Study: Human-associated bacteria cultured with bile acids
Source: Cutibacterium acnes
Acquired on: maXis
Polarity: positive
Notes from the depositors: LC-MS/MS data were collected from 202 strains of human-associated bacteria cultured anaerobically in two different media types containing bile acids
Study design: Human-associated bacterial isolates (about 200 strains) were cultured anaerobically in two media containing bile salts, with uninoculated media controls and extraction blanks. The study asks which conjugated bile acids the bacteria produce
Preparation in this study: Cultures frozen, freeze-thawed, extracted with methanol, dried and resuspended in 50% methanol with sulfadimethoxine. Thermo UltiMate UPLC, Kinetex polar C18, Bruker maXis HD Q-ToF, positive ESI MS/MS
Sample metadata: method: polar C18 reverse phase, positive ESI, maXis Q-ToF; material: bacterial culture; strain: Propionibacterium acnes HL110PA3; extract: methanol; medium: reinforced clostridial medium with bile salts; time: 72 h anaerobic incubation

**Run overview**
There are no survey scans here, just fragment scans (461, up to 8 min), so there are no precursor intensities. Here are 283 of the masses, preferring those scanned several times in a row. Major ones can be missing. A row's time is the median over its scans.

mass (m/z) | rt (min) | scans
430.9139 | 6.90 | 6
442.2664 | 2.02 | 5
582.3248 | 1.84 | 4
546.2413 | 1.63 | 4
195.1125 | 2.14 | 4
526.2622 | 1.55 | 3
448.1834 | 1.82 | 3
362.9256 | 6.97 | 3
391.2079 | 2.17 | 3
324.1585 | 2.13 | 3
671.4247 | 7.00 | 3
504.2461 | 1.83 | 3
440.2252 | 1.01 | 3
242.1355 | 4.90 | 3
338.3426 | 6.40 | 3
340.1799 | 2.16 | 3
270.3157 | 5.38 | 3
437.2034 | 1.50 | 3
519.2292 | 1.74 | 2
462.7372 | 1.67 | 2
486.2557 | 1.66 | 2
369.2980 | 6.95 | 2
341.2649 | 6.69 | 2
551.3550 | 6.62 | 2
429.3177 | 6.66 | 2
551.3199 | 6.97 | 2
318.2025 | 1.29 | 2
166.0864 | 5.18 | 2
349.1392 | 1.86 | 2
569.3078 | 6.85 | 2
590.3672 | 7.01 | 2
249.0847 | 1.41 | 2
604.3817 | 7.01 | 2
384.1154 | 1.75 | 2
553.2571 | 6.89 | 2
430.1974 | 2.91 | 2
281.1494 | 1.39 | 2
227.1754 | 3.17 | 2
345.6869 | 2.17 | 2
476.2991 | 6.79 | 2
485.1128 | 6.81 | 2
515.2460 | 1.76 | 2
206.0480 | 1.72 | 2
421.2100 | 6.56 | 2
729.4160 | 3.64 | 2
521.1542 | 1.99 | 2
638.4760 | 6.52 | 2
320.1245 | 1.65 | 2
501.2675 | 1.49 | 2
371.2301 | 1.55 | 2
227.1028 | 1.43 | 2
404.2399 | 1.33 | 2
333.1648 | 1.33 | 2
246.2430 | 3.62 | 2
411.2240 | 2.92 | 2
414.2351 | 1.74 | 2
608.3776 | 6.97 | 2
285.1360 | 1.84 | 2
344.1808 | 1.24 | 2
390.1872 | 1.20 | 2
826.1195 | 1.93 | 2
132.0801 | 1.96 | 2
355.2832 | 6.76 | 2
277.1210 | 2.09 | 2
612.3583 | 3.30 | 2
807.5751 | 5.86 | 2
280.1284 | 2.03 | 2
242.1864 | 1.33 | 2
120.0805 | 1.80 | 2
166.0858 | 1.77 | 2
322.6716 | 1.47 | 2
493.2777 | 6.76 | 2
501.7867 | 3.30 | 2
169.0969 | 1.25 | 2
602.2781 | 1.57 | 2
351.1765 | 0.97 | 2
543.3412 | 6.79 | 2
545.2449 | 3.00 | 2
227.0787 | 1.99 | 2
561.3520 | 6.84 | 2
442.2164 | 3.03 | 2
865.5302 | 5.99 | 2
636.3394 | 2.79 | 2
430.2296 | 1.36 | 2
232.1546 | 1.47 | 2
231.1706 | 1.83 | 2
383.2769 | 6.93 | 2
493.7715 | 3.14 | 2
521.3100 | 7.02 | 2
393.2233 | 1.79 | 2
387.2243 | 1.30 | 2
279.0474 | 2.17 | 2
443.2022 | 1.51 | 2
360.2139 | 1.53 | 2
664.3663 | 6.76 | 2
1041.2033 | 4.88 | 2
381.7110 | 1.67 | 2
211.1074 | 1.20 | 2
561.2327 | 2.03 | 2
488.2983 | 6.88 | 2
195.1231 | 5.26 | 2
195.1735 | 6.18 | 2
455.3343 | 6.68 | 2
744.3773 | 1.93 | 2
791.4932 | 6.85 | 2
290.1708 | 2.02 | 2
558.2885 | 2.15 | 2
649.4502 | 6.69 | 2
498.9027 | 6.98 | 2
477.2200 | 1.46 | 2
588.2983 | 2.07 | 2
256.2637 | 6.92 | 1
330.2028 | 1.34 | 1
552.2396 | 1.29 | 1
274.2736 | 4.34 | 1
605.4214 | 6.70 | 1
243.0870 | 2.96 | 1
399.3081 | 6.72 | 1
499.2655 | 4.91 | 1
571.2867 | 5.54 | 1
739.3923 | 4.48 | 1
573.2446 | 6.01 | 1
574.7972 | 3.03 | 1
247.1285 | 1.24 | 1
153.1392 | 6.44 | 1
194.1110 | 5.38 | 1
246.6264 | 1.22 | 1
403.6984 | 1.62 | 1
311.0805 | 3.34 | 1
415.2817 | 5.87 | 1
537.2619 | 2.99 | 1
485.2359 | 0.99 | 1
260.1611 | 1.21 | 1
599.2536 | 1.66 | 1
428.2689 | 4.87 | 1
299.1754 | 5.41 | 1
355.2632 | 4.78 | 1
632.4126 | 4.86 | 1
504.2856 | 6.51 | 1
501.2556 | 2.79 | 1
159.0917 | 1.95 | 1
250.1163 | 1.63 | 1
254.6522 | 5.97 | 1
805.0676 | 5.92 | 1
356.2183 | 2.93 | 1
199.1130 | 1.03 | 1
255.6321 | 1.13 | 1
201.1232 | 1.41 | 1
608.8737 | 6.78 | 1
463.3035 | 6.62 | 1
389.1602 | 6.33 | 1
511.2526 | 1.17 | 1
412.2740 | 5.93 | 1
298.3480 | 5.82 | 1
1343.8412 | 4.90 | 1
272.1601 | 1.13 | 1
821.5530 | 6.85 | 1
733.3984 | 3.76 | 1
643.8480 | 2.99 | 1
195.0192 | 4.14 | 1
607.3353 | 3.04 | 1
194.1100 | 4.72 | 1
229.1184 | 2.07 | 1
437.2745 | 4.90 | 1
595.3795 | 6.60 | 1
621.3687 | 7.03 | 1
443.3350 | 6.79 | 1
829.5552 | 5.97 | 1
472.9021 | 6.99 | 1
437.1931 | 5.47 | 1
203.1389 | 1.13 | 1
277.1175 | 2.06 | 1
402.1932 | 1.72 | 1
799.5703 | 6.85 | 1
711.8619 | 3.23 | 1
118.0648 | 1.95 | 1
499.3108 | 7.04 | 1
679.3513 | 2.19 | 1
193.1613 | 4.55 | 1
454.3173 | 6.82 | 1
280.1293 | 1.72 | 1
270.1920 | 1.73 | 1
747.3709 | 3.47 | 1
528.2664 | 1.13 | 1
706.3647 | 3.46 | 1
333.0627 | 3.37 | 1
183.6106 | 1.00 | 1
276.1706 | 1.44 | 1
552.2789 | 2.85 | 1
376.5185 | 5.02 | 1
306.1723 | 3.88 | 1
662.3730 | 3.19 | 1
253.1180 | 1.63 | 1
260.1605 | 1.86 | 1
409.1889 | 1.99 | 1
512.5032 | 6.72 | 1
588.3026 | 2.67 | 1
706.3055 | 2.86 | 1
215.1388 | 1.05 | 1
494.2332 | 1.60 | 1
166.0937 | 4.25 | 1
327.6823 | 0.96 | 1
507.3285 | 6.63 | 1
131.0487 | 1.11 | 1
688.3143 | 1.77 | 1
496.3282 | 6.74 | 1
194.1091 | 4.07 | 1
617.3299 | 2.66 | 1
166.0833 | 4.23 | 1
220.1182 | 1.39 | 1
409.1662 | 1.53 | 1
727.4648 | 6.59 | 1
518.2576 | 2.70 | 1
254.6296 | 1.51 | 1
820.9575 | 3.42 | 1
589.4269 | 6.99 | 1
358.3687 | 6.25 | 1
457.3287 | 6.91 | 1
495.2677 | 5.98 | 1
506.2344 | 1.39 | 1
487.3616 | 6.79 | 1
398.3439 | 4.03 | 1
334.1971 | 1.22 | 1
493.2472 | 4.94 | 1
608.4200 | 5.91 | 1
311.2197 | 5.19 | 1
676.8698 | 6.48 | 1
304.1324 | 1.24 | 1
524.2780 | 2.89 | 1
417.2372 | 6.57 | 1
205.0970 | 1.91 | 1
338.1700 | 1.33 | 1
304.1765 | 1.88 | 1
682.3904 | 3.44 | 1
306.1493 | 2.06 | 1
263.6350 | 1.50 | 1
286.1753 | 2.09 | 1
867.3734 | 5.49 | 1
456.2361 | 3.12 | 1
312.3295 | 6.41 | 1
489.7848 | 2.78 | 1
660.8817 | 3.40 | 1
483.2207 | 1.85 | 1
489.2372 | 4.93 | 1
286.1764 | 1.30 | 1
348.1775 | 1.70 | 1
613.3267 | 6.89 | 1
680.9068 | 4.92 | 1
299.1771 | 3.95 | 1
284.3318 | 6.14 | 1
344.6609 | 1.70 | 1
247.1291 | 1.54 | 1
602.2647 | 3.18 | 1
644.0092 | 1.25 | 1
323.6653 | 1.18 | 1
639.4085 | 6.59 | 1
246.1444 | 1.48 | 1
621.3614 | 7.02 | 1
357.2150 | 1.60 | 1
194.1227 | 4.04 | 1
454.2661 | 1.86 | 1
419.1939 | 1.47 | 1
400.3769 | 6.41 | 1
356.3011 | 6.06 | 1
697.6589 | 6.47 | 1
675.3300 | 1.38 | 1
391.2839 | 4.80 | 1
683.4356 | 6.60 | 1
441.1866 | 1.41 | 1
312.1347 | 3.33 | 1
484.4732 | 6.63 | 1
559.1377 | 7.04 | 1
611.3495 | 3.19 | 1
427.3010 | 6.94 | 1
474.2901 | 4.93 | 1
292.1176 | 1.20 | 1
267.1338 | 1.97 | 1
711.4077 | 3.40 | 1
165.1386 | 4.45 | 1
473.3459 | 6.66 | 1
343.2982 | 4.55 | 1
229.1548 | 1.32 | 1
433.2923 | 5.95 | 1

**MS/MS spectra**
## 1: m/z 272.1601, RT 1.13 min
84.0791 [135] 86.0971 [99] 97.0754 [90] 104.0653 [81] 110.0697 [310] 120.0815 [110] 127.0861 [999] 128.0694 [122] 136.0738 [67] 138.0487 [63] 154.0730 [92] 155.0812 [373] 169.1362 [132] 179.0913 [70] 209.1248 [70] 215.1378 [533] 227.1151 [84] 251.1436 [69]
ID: [M+H]+ of C12H21N3O4; a weak lead is Gly-Pro-Val, CC(C)C(NC(=O)C1CCCN1C(=O)CN)C(=O)O or something close to it. Estimated probability 0.62.
Peaks:
  86.0971 = C5H12N+ (loss of C7H10N2O4)
  97.0754 = C5H9N2+ (loss of C7H13NO4)
  120.0815 = C8H10N+ (loss of C4H12N2O4)
  127.0861 = C6H11N2O+ (loss of C6H11NO3)
  155.0812 = C7H11N2O2+ (loss of C5H11NO2)
  215.1378 = C10H19N2O3+ (loss of C2H3NO)

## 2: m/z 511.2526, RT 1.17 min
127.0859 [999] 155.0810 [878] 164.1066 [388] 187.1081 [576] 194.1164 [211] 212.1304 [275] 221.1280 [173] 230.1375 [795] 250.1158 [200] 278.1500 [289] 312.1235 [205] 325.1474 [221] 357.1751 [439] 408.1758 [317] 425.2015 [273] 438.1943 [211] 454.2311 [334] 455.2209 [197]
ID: [M+H]+ of C22H34N6O8; a weak lead is CC(NC(=O)C1CCCN1C(=O)CNC(=O)C1CC(O)CN1C(=O)C1CCCN1C(=O)CN)C(=O)O or something close to it. Estimated probability 0.67.
Peaks:
  127.0859 = C6H11N2O+
  155.0810 = C7H11N2O2+
  164.1066 = C10H14NO+
  187.1081 = C8H15N2O3+
  212.1304 = C14H16N2+•
  221.1280 = C12H17N2O2+
  278.1500 = C14H20N3O3+
  325.1474 = C9H21N6O7+ (loss of C13H14O)
  357.1751 = C15H25N4O6+ (loss of C7H10N2O2)
  408.1758 = C19H26N3O7+ (loss of C3H9N3O)
  425.2015 = C19H29N4O7+ (loss of C3H6N2O)
  454.2311 = C20H32N5O7+ (loss of C2H3NO)

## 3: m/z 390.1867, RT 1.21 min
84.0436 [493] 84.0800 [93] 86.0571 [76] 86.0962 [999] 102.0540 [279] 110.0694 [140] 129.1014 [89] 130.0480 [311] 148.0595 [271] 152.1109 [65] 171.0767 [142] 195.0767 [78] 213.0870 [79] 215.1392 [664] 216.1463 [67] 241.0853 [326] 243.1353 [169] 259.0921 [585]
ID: [M+H]+ of C16H27N3O8; a weak lead is Leu-Glu-Glu, CC(C)CC(N)C(=O)NC(CCC(=O)O)C(=O)NC(CCC(=O)O)C(=O)O or something close to it. Estimated probability 0.52. Class: Polypeptides.
Ranked candidates for C16H27N3O8 [M+H]+:
  Leu-Glu-Glu, CC(C)CC(N)C(=O)NC(CCC(=O)O)C(=O)NC(CCC(=O)O)C(=O)O (0.40)
  Ile-Glu-Glu, CCC(C)C(N)C(=O)NC(CCC(=O)O)C(=O)NC(CCC(=O)O)C(=O)O (0.06)
  other (0.54)
Peaks:
  84.0436 = C4H6NO+
  84.0800 = C5H10N+
  86.0962 = C5H12N+
  102.0540 = C4H8NO2+
  129.1014 = C6H13N2O+
  148.0595 = C5H10NO4+
  171.0767 = C7H11N2O3+
  195.0767 = C9H11N2O3+ (loss of C7H17NO5)
  213.0870 = C9H13N2O4+ (loss of C7H15NO4)
  215.1392 = C10H19N2O3+ (loss of C6H9NO5)
  241.0853 = C15H13O3+
  243.1353 = C11H19N2O4+ (loss of C5H9NO4)
  259.0921 = C10H15N2O6+ (loss of C6H13NO2)

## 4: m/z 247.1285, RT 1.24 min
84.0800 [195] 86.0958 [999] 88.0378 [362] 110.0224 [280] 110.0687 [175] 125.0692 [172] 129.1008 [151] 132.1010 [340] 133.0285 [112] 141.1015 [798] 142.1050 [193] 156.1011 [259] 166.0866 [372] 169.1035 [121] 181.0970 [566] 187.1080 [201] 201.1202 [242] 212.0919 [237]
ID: Likely aspartylleucine, CC(C)CC(NC(=O)C(N)CC(=O)O)C(=O)O or a close isomer (C10H18N2O5, [M+H]+). Estimated probability 0.77. Class: Carboxylic acids and derivatives.
Ranked candidates for C10H18N2O5 [M+H]+:
  aspartylleucine, CC(C)CC(NC(=O)C(N)CC(=O)O)C(=O)O (0.36)
  Asp-Ile, CCC(C)C(NC(=O)C(N)CC(=O)O)C(=O)O (0.04)
  other (0.60)
Peaks:
  84.0800 = C5H10N+ (loss of C5H9NO5)
  86.0958 = C5H12N+ (loss of C5H7NO5)
  132.1010 = C6H14NO2+ (loss of C4H5NO3)
  133.0285 = C8H5O2+
  141.1015 = C7H13N2O+ (loss of C3H6O4)
  156.1011 = C8H14NO2+ (loss of C2H5NO3)
  166.0866 = C9H12NO2+
  181.0970 = C9H13N2O2+
  187.1080 = C8H15N2O3+ (loss of C2H4O2)
  212.0919 = C10H14NO4+ (loss of H2O + NH3)

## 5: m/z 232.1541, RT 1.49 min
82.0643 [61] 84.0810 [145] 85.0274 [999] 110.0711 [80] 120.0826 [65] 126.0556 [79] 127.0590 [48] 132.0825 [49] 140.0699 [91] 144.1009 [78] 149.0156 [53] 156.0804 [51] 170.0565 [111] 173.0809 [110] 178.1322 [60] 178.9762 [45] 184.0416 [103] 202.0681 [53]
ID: CAR 4:0, C11H21NO4, [M+H]+; acylcarnitine by its class-specific fragments. The spectrum gives chain length, not branching or attachment site.
Peaks:
  82.0643 = C5H8N+ (loss of C6H14O4)
  84.0810 = C5H10N+ (loss of C6H12O4)
  126.0556 = C6H8NO2+
  173.0809 = C8H13O4+ (loss of C3H9N)

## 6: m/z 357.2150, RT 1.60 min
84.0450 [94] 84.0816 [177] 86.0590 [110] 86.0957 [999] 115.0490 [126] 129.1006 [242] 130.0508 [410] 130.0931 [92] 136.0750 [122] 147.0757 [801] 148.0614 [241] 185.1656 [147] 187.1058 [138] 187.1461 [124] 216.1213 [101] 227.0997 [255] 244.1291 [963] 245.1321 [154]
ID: [M+H]+ of C16H28N4O5; a weak lead is Ile-Pro-Gln, CCC(C)C(N)C(=O)N1CCCC1C(=O)NC(CCC(N)=O)C(=O)O or something close to it. Estimated probability 0.50.
Ranked candidates for C16H28N4O5 [M+H]+:
  Ile-Pro-Gln, CCC(C)C(N)C(=O)N1CCCC1C(=O)NC(CCC(N)=O)C(=O)O (0.07)
  Leu-Pro-Gln, CC(C)CC(N)C(=O)N1CCCC1C(=O)NC(CCC(N)=O)C(=O)O (0.06)
  other (0.87)
Peaks:
  84.0450 = C4H6NO+
  84.0816 = C5H10N+
  86.0957 = C5H12N+
  130.0508 = C5H8NO3+
  136.0750 = C8H10NO+
  147.0757 = C5H11N2O3+
  185.1656 = C10H21N2O+ (loss of C6H8N2O4)
  244.1291 = C10H18N3O4+ (loss of C6H11NO)

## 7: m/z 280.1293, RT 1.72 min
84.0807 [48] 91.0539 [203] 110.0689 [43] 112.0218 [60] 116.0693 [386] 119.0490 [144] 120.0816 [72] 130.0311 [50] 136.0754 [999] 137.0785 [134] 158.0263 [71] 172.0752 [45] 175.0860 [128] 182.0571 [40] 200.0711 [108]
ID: [M+H]+ of C13H17N3O4; a weak lead is asparaginyl-phenylalanine, NC(=O)CC(N)C(=O)NC(Cc1ccccc1)C(=O)O or something close to it. Estimated probability 0.51. Class: Carboxylic acids and derivatives.
Peaks:
  84.0807 = C5H10N+ (loss of C8H8N2O4)
  91.0539 = C7H7+ (loss of C6H11N3O4)
  119.0490 = C8H7O+ (loss of C5H11N3O3)
  120.0816 = C8H10N+ (loss of C5H8N2O4)
  136.0754 = C8H10NO+ (loss of C5H8N2O3)
  172.0752 = C11H10NO+ (loss of C2H8N2O3)
  175.0860 = C10H11N2O+ (loss of C3H7NO3)
  200.0711 = C12H10NO2+

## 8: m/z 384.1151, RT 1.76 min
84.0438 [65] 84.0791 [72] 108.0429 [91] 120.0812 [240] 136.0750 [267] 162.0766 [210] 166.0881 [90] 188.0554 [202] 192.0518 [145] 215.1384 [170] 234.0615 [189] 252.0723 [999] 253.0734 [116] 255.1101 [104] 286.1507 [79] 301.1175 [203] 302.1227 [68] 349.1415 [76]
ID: [M+H]+ of C14H17N5O8, probably S-N6-succinyladenosine, O=C(O)CC(Nc1ncnc2c1ncn2C1OC(CO)C(O)C1O)C(=O)O. Estimated probability 0.87.
Ranked candidates for C14H17N5O8 [M+H]+:
  S-N6-succinyladenosine, O=C(O)CC(Nc1ncnc2c1ncn2C1OC(CO)C(O)C1O)C(=O)O (0.87)
  other (0.13)
Peaks:
  84.0438 = C4H6NO+
  120.0812 = C8H10N+
  136.0750 = C8H10NO+
  188.0554 = C7H10NO5+ (loss of C7H8N4O3)
  192.0518 = C7H6N5O2+ (loss of C7H12O6)
  252.0723 = C9H10N5O4+ from *n1cnc2c(NC(CC(=O)O)C(=O)O)ncnc21

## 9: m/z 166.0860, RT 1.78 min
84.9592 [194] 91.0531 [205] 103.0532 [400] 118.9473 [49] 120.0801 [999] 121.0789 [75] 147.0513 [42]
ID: [M+H]+ of Phenylalanine (C9H11NO2); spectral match. c1ccccc1CC(N)C(=O)O. Compound class: Carboxylic acids and derivatives.
Peaks:
  103.0532 = C8H7+ (loss of CH5NO2)
  120.0801 = C8H10N+ phenylalanine immonium

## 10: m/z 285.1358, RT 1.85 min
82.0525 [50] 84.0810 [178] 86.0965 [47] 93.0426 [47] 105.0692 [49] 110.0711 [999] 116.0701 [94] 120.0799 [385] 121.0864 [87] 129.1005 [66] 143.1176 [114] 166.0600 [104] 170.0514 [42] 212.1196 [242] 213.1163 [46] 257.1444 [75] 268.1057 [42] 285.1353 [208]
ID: [M+H]+ of C15H16N4O2; a weak lead is CYCLO(-HIS-PHE), O=C1NC(Cc2cnc[nH]2)C(=O)NC1Cc1ccccc1 or something close to it. Estimated probability 0.59.
Peaks:
  84.0810 = C5H10N+
  86.0965 = C5H12N+ (loss of C10H5N3O2)
  105.0692 = C8H9+ (loss of C7H8N4O2)
  110.0711 = C5H8N3+ (loss of C10H9NO2)
  116.0701 = C5H10NO2+ (loss of C10H7N3)
  120.0799 = C8H10N+ (loss of C7H7N3O2)
  285.1353 = C15H17N4O2+ precursor

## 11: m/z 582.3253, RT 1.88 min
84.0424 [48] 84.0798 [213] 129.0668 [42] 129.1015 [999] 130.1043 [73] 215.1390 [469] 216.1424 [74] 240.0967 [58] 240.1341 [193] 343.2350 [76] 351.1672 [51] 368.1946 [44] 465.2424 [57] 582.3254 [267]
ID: Ion C26H44N7O8+, likely [M+H]+ of C26H43N7O8; structure open. Estimated probability 0.97. Class: Polypeptides.
Peaks:
  84.0798 = C5H10N+
  129.0668 = C5H9N2O2+
  129.1015 = C6H13N2O+
  215.1390 = C10H19N2O3+
  240.1341 = C11H18N3O3+
  343.2350 = C16H31N4O4+
  351.1672 = C16H23N4O5+
  582.3254 = C26H44N7O8+ precursor

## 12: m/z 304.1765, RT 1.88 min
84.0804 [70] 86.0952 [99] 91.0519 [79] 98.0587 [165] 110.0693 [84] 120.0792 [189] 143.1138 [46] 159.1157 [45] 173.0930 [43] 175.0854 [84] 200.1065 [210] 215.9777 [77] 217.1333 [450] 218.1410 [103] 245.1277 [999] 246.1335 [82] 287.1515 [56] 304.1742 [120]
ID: Likely N=C(N)NCCCC1NC(=O)C(Cc2ccccc2)NC1=O or a close isomer (C15H21N5O2, [M+H]+). Estimated probability 0.74. Class: Carboxylic acids and derivatives.
Peaks:
  84.0804 = C5H10N+
  200.1065 = C13H14NO+ (loss of C2H8N4O)
  217.1333 = C13H17N2O+ (loss of C2H5N3O)
  218.1410 = C11H16N5+ (loss of C4H6O2)
  245.1277 = C14H17N2O2+ (loss of CH5N3)
  287.1515 = C15H19N4O2+ (loss of NH3)
  304.1742 = C15H22N5O2+ precursor

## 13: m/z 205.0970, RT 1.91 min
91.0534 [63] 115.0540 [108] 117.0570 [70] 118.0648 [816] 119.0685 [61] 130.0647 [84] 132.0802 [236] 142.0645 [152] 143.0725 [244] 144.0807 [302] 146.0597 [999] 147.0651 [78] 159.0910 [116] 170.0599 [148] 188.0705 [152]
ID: Tryptophan, C11H12N2O2, [M+H]+, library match (level 2). SMILES NC(Cc1c[nH]c2ccccc12)C(=O)O.
Peaks:
  91.0534 = C7H7+ (loss of C4H6N2O2)
  115.0540 = C9H7+ (loss of C2H6N2O2)
  118.0648 = C8H8N+ from *c1c[nH]c2ccccc12
  130.0647 = C9H8N+ indolylmethyl (quinolinium)
  132.0802 = C9H10N+ from *Cc1c[nH]c2ccccc12
  142.0645 = C10H8N+ (loss of CH5NO2)
  143.0725 = C10H9N+•
  144.0807 = C10H10N+ (loss of CH3NO2)
  146.0597 = C9H8NO+ (loss of C2H5NO)
  159.0910 = C10H11N2+ tryptophan immonium
  170.0599 = C11H8NO+ (loss of H2O + NH3)
  188.0705 = C11H10NO2+ (loss of NH3)

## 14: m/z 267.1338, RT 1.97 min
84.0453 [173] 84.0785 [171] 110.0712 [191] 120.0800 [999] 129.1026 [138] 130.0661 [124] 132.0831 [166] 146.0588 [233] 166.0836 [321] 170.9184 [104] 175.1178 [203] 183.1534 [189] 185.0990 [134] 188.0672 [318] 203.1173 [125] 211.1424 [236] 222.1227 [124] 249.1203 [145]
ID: [M+H]+ of C13H18N2O4; a weak lead is H-Thr-Phe-OH, CC(O)C(N)C(=O)NC(Cc1ccccc1)C(=O)O or something close to it.

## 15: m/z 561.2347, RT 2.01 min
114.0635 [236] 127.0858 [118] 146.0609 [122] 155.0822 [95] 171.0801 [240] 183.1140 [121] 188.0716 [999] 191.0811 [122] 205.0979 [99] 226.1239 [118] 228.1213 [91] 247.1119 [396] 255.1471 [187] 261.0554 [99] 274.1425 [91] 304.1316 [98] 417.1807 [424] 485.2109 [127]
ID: Likely phosphoramidon, CC(C)CC(NP(=O)(O)OC1OC(C)C(O)C(O)C1O)C(=O)NC(Cc1c[nH]c2ccccc12)C(=O)O or a close isomer (C23H34N3O10P, [M+NH4]+). This scan alone may not settle the call. Estimated probability 0.74.
Ranked candidates for C23H34N3O10P [M+NH4]+:
  phosphoramidon, CC(C)CC(NP(=O)(O)OC1OC(C)C(O)C(O)C1O)C(=O)NC(Cc1c[nH]c2ccccc12)C(=O)O (0.40)
  other (0.60)
Peaks:
  127.0858 = C6H11N2O+
  146.0609 = C9H8NO+
  183.1140 = C7H20O3P+
  188.0716 = C11H10NO2+
  191.0811 = C10H11N2O2+
  226.1239 = C15H16NO+
  255.1471 = C9H24N2O4P+

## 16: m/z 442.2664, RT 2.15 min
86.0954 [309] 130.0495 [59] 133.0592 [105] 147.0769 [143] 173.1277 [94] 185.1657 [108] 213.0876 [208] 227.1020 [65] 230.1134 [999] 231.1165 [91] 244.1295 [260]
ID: Ion C20H36N5O6+, likely [M+H]+ of C20H35N5O6; structure open. Estimated probability 0.95.
Ranked candidates for C20H35N5O6 [M+H]+:
  CCC(C)C(N)C(=O)NC(C(=O)N1CCCC1C(=O)NC(CC(N)=O)C(=O)O)C(C)C (in silico) (0.08)
  CC(C)CC(N)C(=O)NC(C(=O)N1CCCC1C(=O)NC(CC(N)=O)C(=O)O)C(C)C (in silico) (0.04)
  other (0.88)
Peaks:
  86.0954 = C5H12N+
  130.0495 = C5H8NO3+
  147.0769 = C5H11N2O3+
  173.1277 = C8H17N2O2+
  185.1657 = C10H21N2O+
  213.0876 = C9H13N2O4+
  227.1020 = C10H15N2O4+
  230.1134 = C9H16N3O4+
  244.1295 = C10H18N3O4+ (loss of C10H18N2O2)

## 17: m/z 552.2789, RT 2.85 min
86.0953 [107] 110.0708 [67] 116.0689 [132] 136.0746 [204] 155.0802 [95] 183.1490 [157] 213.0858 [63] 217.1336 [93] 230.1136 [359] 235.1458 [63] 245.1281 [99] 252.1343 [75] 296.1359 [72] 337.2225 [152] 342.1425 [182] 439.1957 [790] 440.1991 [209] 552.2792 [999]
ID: [M+Na]+ of C27H39N5O6; a weak lead is CCC(C)C(NC(=O)C1CCCN1C(=O)C(Cc1ccccc1)NC(=O)C1CCCN1C(=O)CN)C(=O)O or something close to it. Estimated probability 0.51.
Ranked candidates for C27H39N5O6 [M+Na]+:
  CCC(C)C(NC(=O)C1CCCN1C(=O)C(Cc1ccccc1)NC(=O)C1CCCN1C(=O)CN)C(=O)O (0.11)
  CC(C)CC(NC(=O)C1CCCN1C(=O)C(Cc1ccccc1)NC(=O)C1CCCN1C(=O)CN)C(=O)O (0.05)
  other (0.84)
Peaks:
  110.0708 = C5H8N3+
  136.0746 = C6H8N4+•
  155.0802 = C5H9N5O+•
  183.1490 = C10H19N2O+
  217.1336 = C13H17N2O+
  230.1136 = C9H16N3O4+
  245.1281 = C14H17N2O2+
  552.2792 = C27H39N5NaO6+ precursor

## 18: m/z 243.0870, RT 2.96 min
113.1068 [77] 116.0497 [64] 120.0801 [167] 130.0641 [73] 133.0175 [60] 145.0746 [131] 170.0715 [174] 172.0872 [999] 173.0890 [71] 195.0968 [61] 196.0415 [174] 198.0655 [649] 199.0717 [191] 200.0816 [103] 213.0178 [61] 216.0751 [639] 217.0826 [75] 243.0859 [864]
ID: [M+H]+ of C12H10N4O2, probably lumichrome, Cc1cc2nc3[nH]c(=O)[nH]c(=O)c3nc2cc1C. Estimated probability 0.83. Class: Pteridines and derivatives. This scan alone may not settle the call.
Ranked candidates for C12H10N4O2 [M+H]+:
  lumichrome, Cc1cc2nc3[nH]c(=O)[nH]c(=O)c3nc2cc1C (0.83)
  other (0.17)
Peaks:
  116.0497 = C8H6N+ (loss of C4H5N3O2)
  170.0715 = C10H8N3+ (loss of C2H3NO2)
  172.0872 = C10H10N3+ (loss of C2HNO2)
  198.0655 = C11H8N3O+ (loss of CH3NO)
  200.0816 = C11H10N3O+ (loss of HNCO)
  243.0859 = C12H11N4O2+ precursor

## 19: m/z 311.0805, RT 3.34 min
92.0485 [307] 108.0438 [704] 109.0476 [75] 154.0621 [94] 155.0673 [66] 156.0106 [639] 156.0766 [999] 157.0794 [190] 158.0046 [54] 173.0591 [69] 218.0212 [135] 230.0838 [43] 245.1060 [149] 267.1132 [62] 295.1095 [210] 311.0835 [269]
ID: [M+H]+ of C12H14N4O4S, probably Sulfadimethoxine, COc1cc(NS(=O)(=O)c2ccc(N)cc2)nc(OC)n1. Estimated probability 0.77. Class: Benzene and substituted derivatives.
Ranked candidates for C12H14N4O4S [M+H]+:
  Sulfadimethoxine, COc1cc(NS(=O)(=O)c2ccc(N)cc2)nc(OC)n1 (0.77)
  sulphamoprine, COc1cc(OC)nc(NS(=O)(=O)c2ccc(N)cc2)n1 (0.09)
  Sulfadoxine, COc1ncnc(NS(=O)(=O)c2ccc(N)cc2)c1OC (0.05)
  other (0.09)
Peaks:
  92.0485 = C6H6N+ from *c1ccc(N)cc1
  108.0438 = C6H6NO+
  156.0106 = C6H6NO2S+ from *S(=O)(=O)c1ccc(N)cc1
  156.0766 = C6H10N3O2+ from *Nc1cc(OC)nc(OC)n1
  311.0835 = C12H15N4O4S+ precursor

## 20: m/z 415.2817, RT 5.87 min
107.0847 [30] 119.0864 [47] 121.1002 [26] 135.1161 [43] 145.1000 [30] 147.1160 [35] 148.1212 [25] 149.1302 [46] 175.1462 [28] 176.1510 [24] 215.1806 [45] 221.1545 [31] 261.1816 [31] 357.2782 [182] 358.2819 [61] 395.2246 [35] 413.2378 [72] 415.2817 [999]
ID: [M+Na]+ of C24H40O4: ChenoDeoxyCholic acid, CC(CCC(=O)O)C1CCC2C3C(O)CC4CC(O)CCC4(C)C3CCC12C, or an isomer much like it. Estimated probability 0.90.
Peaks:
  107.0847 = C8H11+
  119.0864 = C9H11+
  121.1002 = C9H13+
  135.1161 = C10H15+
  147.1160 = C11H15+
  215.1806 = C16H23+
  221.1545 = C14H21O2+ (loss of C10H19NaO2)
  261.1816 = C15H26NaO2+ (loss of C9H14O2)
  415.2817 = C24H40NaO4+ precursor

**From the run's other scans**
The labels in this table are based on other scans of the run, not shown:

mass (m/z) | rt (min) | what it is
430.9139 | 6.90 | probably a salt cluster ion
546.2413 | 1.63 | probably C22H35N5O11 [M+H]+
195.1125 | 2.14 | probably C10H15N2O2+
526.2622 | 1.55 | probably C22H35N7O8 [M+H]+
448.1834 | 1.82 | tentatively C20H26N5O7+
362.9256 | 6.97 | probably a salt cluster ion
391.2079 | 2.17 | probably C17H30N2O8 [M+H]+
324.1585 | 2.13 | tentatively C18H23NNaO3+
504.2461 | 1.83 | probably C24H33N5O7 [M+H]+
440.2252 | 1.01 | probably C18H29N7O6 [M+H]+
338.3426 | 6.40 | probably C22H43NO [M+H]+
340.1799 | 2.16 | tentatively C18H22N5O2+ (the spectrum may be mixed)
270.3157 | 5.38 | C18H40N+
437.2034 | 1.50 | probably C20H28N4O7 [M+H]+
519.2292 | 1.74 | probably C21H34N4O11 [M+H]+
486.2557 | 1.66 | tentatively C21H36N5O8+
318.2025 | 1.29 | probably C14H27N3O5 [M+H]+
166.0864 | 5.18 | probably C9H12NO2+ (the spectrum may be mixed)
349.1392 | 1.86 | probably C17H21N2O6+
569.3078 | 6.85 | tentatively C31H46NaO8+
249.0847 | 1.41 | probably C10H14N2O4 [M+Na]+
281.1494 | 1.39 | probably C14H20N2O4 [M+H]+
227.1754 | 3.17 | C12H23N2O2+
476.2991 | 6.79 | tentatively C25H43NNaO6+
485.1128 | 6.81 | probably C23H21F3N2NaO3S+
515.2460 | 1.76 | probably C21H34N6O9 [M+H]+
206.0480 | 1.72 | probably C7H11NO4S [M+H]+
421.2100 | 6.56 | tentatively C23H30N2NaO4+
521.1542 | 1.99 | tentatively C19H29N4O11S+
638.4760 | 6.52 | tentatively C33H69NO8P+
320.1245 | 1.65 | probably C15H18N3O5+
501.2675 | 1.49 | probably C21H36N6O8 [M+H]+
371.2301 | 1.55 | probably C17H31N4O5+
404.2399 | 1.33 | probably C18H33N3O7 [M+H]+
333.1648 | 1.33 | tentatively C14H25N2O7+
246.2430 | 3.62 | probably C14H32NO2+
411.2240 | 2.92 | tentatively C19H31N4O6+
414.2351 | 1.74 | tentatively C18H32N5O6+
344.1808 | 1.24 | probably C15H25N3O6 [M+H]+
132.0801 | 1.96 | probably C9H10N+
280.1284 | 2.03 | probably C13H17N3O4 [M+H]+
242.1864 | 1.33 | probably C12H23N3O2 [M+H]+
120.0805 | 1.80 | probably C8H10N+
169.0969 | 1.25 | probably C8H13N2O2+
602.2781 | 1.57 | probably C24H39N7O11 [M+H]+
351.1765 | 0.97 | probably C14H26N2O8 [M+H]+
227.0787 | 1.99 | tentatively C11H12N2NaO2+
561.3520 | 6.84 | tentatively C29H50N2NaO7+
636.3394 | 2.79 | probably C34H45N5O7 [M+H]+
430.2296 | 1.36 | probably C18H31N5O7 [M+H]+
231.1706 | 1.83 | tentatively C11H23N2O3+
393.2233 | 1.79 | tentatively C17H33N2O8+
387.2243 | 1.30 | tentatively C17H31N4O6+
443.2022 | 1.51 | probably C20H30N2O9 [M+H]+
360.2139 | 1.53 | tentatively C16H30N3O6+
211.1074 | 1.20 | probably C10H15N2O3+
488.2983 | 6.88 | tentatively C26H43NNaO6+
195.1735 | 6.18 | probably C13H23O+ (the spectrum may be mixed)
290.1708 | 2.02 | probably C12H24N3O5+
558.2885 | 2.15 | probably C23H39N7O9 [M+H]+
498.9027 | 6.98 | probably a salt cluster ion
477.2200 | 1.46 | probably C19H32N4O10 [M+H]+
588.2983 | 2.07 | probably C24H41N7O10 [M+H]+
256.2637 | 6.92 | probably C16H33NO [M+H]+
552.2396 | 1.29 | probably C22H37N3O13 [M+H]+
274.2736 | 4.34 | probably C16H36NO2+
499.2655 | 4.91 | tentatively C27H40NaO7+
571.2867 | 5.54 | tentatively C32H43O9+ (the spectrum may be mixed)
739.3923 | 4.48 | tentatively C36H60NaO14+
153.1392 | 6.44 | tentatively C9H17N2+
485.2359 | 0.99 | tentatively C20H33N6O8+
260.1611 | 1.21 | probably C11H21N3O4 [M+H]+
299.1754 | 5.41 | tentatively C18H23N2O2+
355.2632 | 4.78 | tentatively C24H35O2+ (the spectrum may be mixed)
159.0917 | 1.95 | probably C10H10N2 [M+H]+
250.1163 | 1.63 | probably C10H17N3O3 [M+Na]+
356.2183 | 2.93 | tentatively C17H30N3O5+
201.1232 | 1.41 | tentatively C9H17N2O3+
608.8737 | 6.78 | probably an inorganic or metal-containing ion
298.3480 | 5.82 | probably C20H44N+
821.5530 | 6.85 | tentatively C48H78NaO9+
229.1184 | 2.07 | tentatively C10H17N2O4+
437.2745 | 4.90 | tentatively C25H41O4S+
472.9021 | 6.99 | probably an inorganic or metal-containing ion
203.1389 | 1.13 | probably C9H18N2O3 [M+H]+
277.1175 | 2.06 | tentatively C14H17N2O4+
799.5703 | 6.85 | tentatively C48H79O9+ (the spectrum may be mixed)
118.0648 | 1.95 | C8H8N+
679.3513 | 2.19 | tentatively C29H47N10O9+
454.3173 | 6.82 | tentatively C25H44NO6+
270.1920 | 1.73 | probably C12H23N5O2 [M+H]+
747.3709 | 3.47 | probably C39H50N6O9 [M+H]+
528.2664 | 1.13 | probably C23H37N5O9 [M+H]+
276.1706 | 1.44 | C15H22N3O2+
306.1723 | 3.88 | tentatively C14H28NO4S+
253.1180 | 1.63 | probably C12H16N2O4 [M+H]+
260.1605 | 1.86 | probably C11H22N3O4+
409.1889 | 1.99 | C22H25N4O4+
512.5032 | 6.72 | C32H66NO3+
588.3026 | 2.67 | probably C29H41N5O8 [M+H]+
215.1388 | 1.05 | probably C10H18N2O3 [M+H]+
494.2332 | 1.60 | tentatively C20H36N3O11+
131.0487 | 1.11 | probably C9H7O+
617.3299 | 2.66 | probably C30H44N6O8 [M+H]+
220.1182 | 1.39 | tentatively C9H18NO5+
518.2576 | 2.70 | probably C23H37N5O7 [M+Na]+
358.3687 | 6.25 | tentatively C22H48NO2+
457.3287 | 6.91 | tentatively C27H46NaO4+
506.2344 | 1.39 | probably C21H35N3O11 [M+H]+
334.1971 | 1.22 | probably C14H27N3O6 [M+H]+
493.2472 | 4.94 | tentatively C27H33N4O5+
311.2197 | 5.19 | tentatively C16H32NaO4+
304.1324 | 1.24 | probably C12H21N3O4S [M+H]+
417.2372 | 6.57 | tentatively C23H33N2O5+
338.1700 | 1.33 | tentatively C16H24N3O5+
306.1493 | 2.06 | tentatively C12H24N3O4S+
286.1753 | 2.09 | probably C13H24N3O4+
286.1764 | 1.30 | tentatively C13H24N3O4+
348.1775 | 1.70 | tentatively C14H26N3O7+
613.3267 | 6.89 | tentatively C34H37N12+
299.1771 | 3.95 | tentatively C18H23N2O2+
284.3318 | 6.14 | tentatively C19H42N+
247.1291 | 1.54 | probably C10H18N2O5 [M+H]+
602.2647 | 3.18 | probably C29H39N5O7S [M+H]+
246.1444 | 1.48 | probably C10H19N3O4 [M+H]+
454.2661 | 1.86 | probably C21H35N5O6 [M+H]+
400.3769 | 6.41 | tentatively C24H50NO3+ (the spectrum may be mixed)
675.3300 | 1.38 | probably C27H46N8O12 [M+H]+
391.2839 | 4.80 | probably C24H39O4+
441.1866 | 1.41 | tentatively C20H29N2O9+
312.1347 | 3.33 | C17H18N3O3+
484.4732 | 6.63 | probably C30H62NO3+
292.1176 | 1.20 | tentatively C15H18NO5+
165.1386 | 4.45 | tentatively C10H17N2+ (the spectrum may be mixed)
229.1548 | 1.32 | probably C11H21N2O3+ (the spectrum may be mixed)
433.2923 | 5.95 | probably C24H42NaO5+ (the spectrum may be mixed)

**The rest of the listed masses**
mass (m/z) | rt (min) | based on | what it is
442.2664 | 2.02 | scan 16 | probably C20H35N5O6 [M+H]+
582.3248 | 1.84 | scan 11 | probably C26H43N7O8 [M+H]+
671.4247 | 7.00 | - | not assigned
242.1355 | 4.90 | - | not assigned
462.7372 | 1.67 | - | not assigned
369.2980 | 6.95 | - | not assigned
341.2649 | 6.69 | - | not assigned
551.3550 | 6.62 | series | likely a PEG-type polymer or detergent, in a series 44.026 Da apart in neutral mass
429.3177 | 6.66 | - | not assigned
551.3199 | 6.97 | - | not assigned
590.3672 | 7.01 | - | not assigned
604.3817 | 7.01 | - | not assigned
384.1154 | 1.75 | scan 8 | likely S-N6-succinyladenosine, C14H17N5O8 [M+H]+
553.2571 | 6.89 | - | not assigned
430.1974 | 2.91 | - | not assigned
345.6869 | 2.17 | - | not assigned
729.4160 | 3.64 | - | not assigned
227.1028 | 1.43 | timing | probably [M+H]+ of the molecule that gives 249.0847 (C10H14N2O4)
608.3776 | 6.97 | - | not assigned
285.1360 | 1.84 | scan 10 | tentatively CYCLO(-HIS-PHE) or an isomer, C15H16N4O2 [M+H]+
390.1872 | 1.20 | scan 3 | tentatively Leu-Glu-Glu or an isomer, C16H27N3O8 [M+H]+
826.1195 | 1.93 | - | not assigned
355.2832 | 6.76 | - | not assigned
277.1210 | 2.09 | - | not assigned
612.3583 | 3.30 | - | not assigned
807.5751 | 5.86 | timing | probably [2M+Na]+ of the molecule that gives 415.2817 (ChenoDeoxyCholic acid or an isomer)
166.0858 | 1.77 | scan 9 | putatively Phenylalanine, C9H11NO2 [M+H]+
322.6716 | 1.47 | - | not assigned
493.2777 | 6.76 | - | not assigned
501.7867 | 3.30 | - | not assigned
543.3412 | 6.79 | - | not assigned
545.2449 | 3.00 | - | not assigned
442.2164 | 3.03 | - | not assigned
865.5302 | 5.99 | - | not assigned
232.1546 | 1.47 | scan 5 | CAR 4:0, C11H21NO4 [M+H]+
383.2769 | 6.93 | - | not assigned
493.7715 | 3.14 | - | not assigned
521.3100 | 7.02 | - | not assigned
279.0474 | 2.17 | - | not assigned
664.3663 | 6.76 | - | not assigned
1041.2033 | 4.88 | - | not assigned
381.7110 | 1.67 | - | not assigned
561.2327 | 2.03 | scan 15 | likely phosphoramidon or an isomer, C23H34N3O10P [M+NH4]+
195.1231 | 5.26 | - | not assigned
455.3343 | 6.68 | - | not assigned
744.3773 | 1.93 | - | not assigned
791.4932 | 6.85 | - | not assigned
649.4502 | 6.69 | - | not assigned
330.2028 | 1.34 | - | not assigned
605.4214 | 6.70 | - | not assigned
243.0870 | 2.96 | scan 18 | likely lumichrome, C12H10N4O2 [M+H]+
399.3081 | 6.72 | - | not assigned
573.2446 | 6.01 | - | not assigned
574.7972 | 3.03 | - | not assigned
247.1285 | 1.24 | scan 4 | likely aspartylleucine or an isomer, C10H18N2O5 [M+H]+
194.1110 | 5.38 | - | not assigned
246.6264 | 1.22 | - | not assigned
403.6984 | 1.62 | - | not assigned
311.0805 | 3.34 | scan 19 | likely Sulfadimethoxine, C12H14N4O4S [M+H]+, often an added standard
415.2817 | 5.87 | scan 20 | ChenoDeoxyCholic acid or an isomer, C24H40O4 [M+Na]+
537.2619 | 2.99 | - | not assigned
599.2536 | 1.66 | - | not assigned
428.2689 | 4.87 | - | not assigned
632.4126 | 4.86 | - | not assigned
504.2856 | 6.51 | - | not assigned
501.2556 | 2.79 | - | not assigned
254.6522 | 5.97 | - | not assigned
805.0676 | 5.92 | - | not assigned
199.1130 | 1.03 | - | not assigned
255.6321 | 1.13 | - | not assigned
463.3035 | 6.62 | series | likely a PEG-type polymer or detergent, in a series 44.026 Da apart in neutral mass
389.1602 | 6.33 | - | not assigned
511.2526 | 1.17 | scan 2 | tentatively CC(NC(=O)C1CCCN1C(=O)CNC(=O)C1CC(O)CN1C(=O)C1CCCN1C(=O)CN)C(=O)O or an isomer, C22H34N6O8 [M+H]+
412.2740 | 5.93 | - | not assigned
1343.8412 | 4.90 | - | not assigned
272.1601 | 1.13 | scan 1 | tentatively Gly-Pro-Val or an isomer, C12H21N3O4 [M+H]+
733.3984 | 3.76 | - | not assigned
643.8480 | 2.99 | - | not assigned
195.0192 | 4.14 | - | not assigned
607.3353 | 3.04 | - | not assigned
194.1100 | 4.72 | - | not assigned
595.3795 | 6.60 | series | likely a PEG-type polymer or detergent, in a series 44.026 Da apart in neutral mass
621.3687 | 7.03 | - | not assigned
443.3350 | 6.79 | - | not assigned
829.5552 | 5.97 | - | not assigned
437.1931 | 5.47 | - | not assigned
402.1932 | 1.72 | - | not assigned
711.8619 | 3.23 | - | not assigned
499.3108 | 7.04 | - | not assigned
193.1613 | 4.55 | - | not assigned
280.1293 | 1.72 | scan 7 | tentatively asparaginyl-phenylalanine or an isomer, C13H17N3O4 [M+H]+
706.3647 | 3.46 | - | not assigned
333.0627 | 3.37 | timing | probably [M+Na]+ of the molecule that gives 311.0805 (likely Sulfadimethoxine), often an added standard
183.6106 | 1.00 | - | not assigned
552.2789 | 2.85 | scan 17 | tentatively CCC(C)C(NC(=O)C1CCCN1C(=O)C(Cc1ccccc1)NC(=O)C1CCCN1C(=O)CN)C(=O)O or an isomer, C27H39N5O6 [M+Na]+
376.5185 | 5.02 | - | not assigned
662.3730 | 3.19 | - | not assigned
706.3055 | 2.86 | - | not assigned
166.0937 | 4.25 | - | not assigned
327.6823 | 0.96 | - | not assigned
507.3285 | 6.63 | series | likely a PEG-type polymer or detergent, in a series 44.026 Da apart in neutral mass
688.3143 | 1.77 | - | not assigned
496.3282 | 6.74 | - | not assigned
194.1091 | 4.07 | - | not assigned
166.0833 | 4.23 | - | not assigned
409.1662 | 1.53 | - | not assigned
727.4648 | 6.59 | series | likely a PEG-type polymer or detergent, in a series 44.026 Da apart in neutral mass
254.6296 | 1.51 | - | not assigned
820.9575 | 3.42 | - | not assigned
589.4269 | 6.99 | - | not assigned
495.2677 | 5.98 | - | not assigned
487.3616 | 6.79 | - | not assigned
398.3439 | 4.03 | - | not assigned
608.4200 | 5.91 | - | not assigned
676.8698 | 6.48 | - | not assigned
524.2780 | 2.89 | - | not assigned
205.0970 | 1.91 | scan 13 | putatively Tryptophan, C11H12N2O2 [M+H]+
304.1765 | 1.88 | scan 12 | likely N=C(N)NCCCC1NC(=O)C(Cc2ccccc2)NC1=O or an isomer, C15H21N5O2 [M+H]+
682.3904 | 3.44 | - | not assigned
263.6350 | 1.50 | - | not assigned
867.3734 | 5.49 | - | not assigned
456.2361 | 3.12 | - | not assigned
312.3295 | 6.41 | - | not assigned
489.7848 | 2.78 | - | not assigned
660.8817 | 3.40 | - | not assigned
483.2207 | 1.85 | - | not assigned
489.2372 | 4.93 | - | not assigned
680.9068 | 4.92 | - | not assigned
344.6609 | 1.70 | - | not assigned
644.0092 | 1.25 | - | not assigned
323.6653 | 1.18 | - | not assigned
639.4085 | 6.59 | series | likely a PEG-type polymer or detergent, in a series 44.026 Da apart in neutral mass
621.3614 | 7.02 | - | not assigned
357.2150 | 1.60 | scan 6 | tentatively Ile-Pro-Gln or an isomer, C16H28N4O5 [M+H]+
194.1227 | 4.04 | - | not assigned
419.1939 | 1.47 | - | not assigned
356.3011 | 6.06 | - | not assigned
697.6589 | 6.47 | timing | probably [2M+Na]+ of the molecule that gives 338.3426 (C22H43NO)
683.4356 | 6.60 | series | likely a PEG-type polymer or detergent, in a series 44.026 Da apart in neutral mass
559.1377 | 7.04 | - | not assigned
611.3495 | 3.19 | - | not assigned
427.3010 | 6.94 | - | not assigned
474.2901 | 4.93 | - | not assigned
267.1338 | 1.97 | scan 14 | tentatively H-Thr-Phe-OH or an isomer, C13H18N2O4 [M+H]+
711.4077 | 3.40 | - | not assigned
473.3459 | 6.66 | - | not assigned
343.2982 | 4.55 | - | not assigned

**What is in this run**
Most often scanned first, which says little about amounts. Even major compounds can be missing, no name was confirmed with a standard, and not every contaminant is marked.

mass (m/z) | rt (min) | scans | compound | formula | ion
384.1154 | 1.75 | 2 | likely S-N6-succinyladenosine | C14H17N5O8 | [M+H]+
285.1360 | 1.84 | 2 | tentatively CYCLO(-HIS-PHE) or an isomer | C15H16N4O2 | [M+H]+
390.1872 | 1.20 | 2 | tentatively Leu-Glu-Glu or an isomer | C16H27N3O8 | [M+H]+
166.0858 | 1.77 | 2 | putatively Phenylalanine | C9H11NO2 | [M+H]+
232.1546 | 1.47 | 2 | CAR 4:0 | C11H21NO4 | [M+H]+
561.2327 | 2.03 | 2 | likely phosphoramidon or an isomer | C23H34N3O10P | [M+NH4]+
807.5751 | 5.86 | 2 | ChenoDeoxyCholic acid or an isomer | C24H40O4 | probably [2M+Na]+
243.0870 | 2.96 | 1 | likely lumichrome | C12H10N4O2 | [M+H]+
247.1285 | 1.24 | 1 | likely aspartylleucine or an isomer | C10H18N2O5 | [M+H]+
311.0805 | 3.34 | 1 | likely Sulfadimethoxine, often an added standard | C12H14N4O4S | [M+H]+
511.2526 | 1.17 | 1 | tentatively CC(NC(=O)C1CCCN1C(=O)CNC(=O)C1CC(O)CN1C(=O)C1CCCN1C(=O)CN)C(=O)O or an isomer | C22H34N6O8 | [M+H]+
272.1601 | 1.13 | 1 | tentatively Gly-Pro-Val or an isomer | C12H21N3O4 | [M+H]+
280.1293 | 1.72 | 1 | tentatively asparaginyl-phenylalanine or an isomer | C13H17N3O4 | [M+H]+
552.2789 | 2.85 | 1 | tentatively CCC(C)C(NC(=O)C1CCCN1C(=O)C(Cc1ccccc1)NC(=O)C1CCCN1C(=O)CN)C(=O)O or an isomer | C27H39N5O6 | [M+Na]+
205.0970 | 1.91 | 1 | putatively Tryptophan | C11H12N2O2 | [M+H]+
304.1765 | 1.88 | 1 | likely N=C(N)NCCCC1NC(=O)C(Cc2ccccc2)NC1=O or an isomer | C15H21N5O2 | [M+H]+
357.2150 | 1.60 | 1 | tentatively Ile-Pro-Gln or an isomer | C16H28N4O5 | [M+H]+
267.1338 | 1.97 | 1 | tentatively H-Thr-Phe-OH or an isomer | C13H18N2O4 | [M+H]+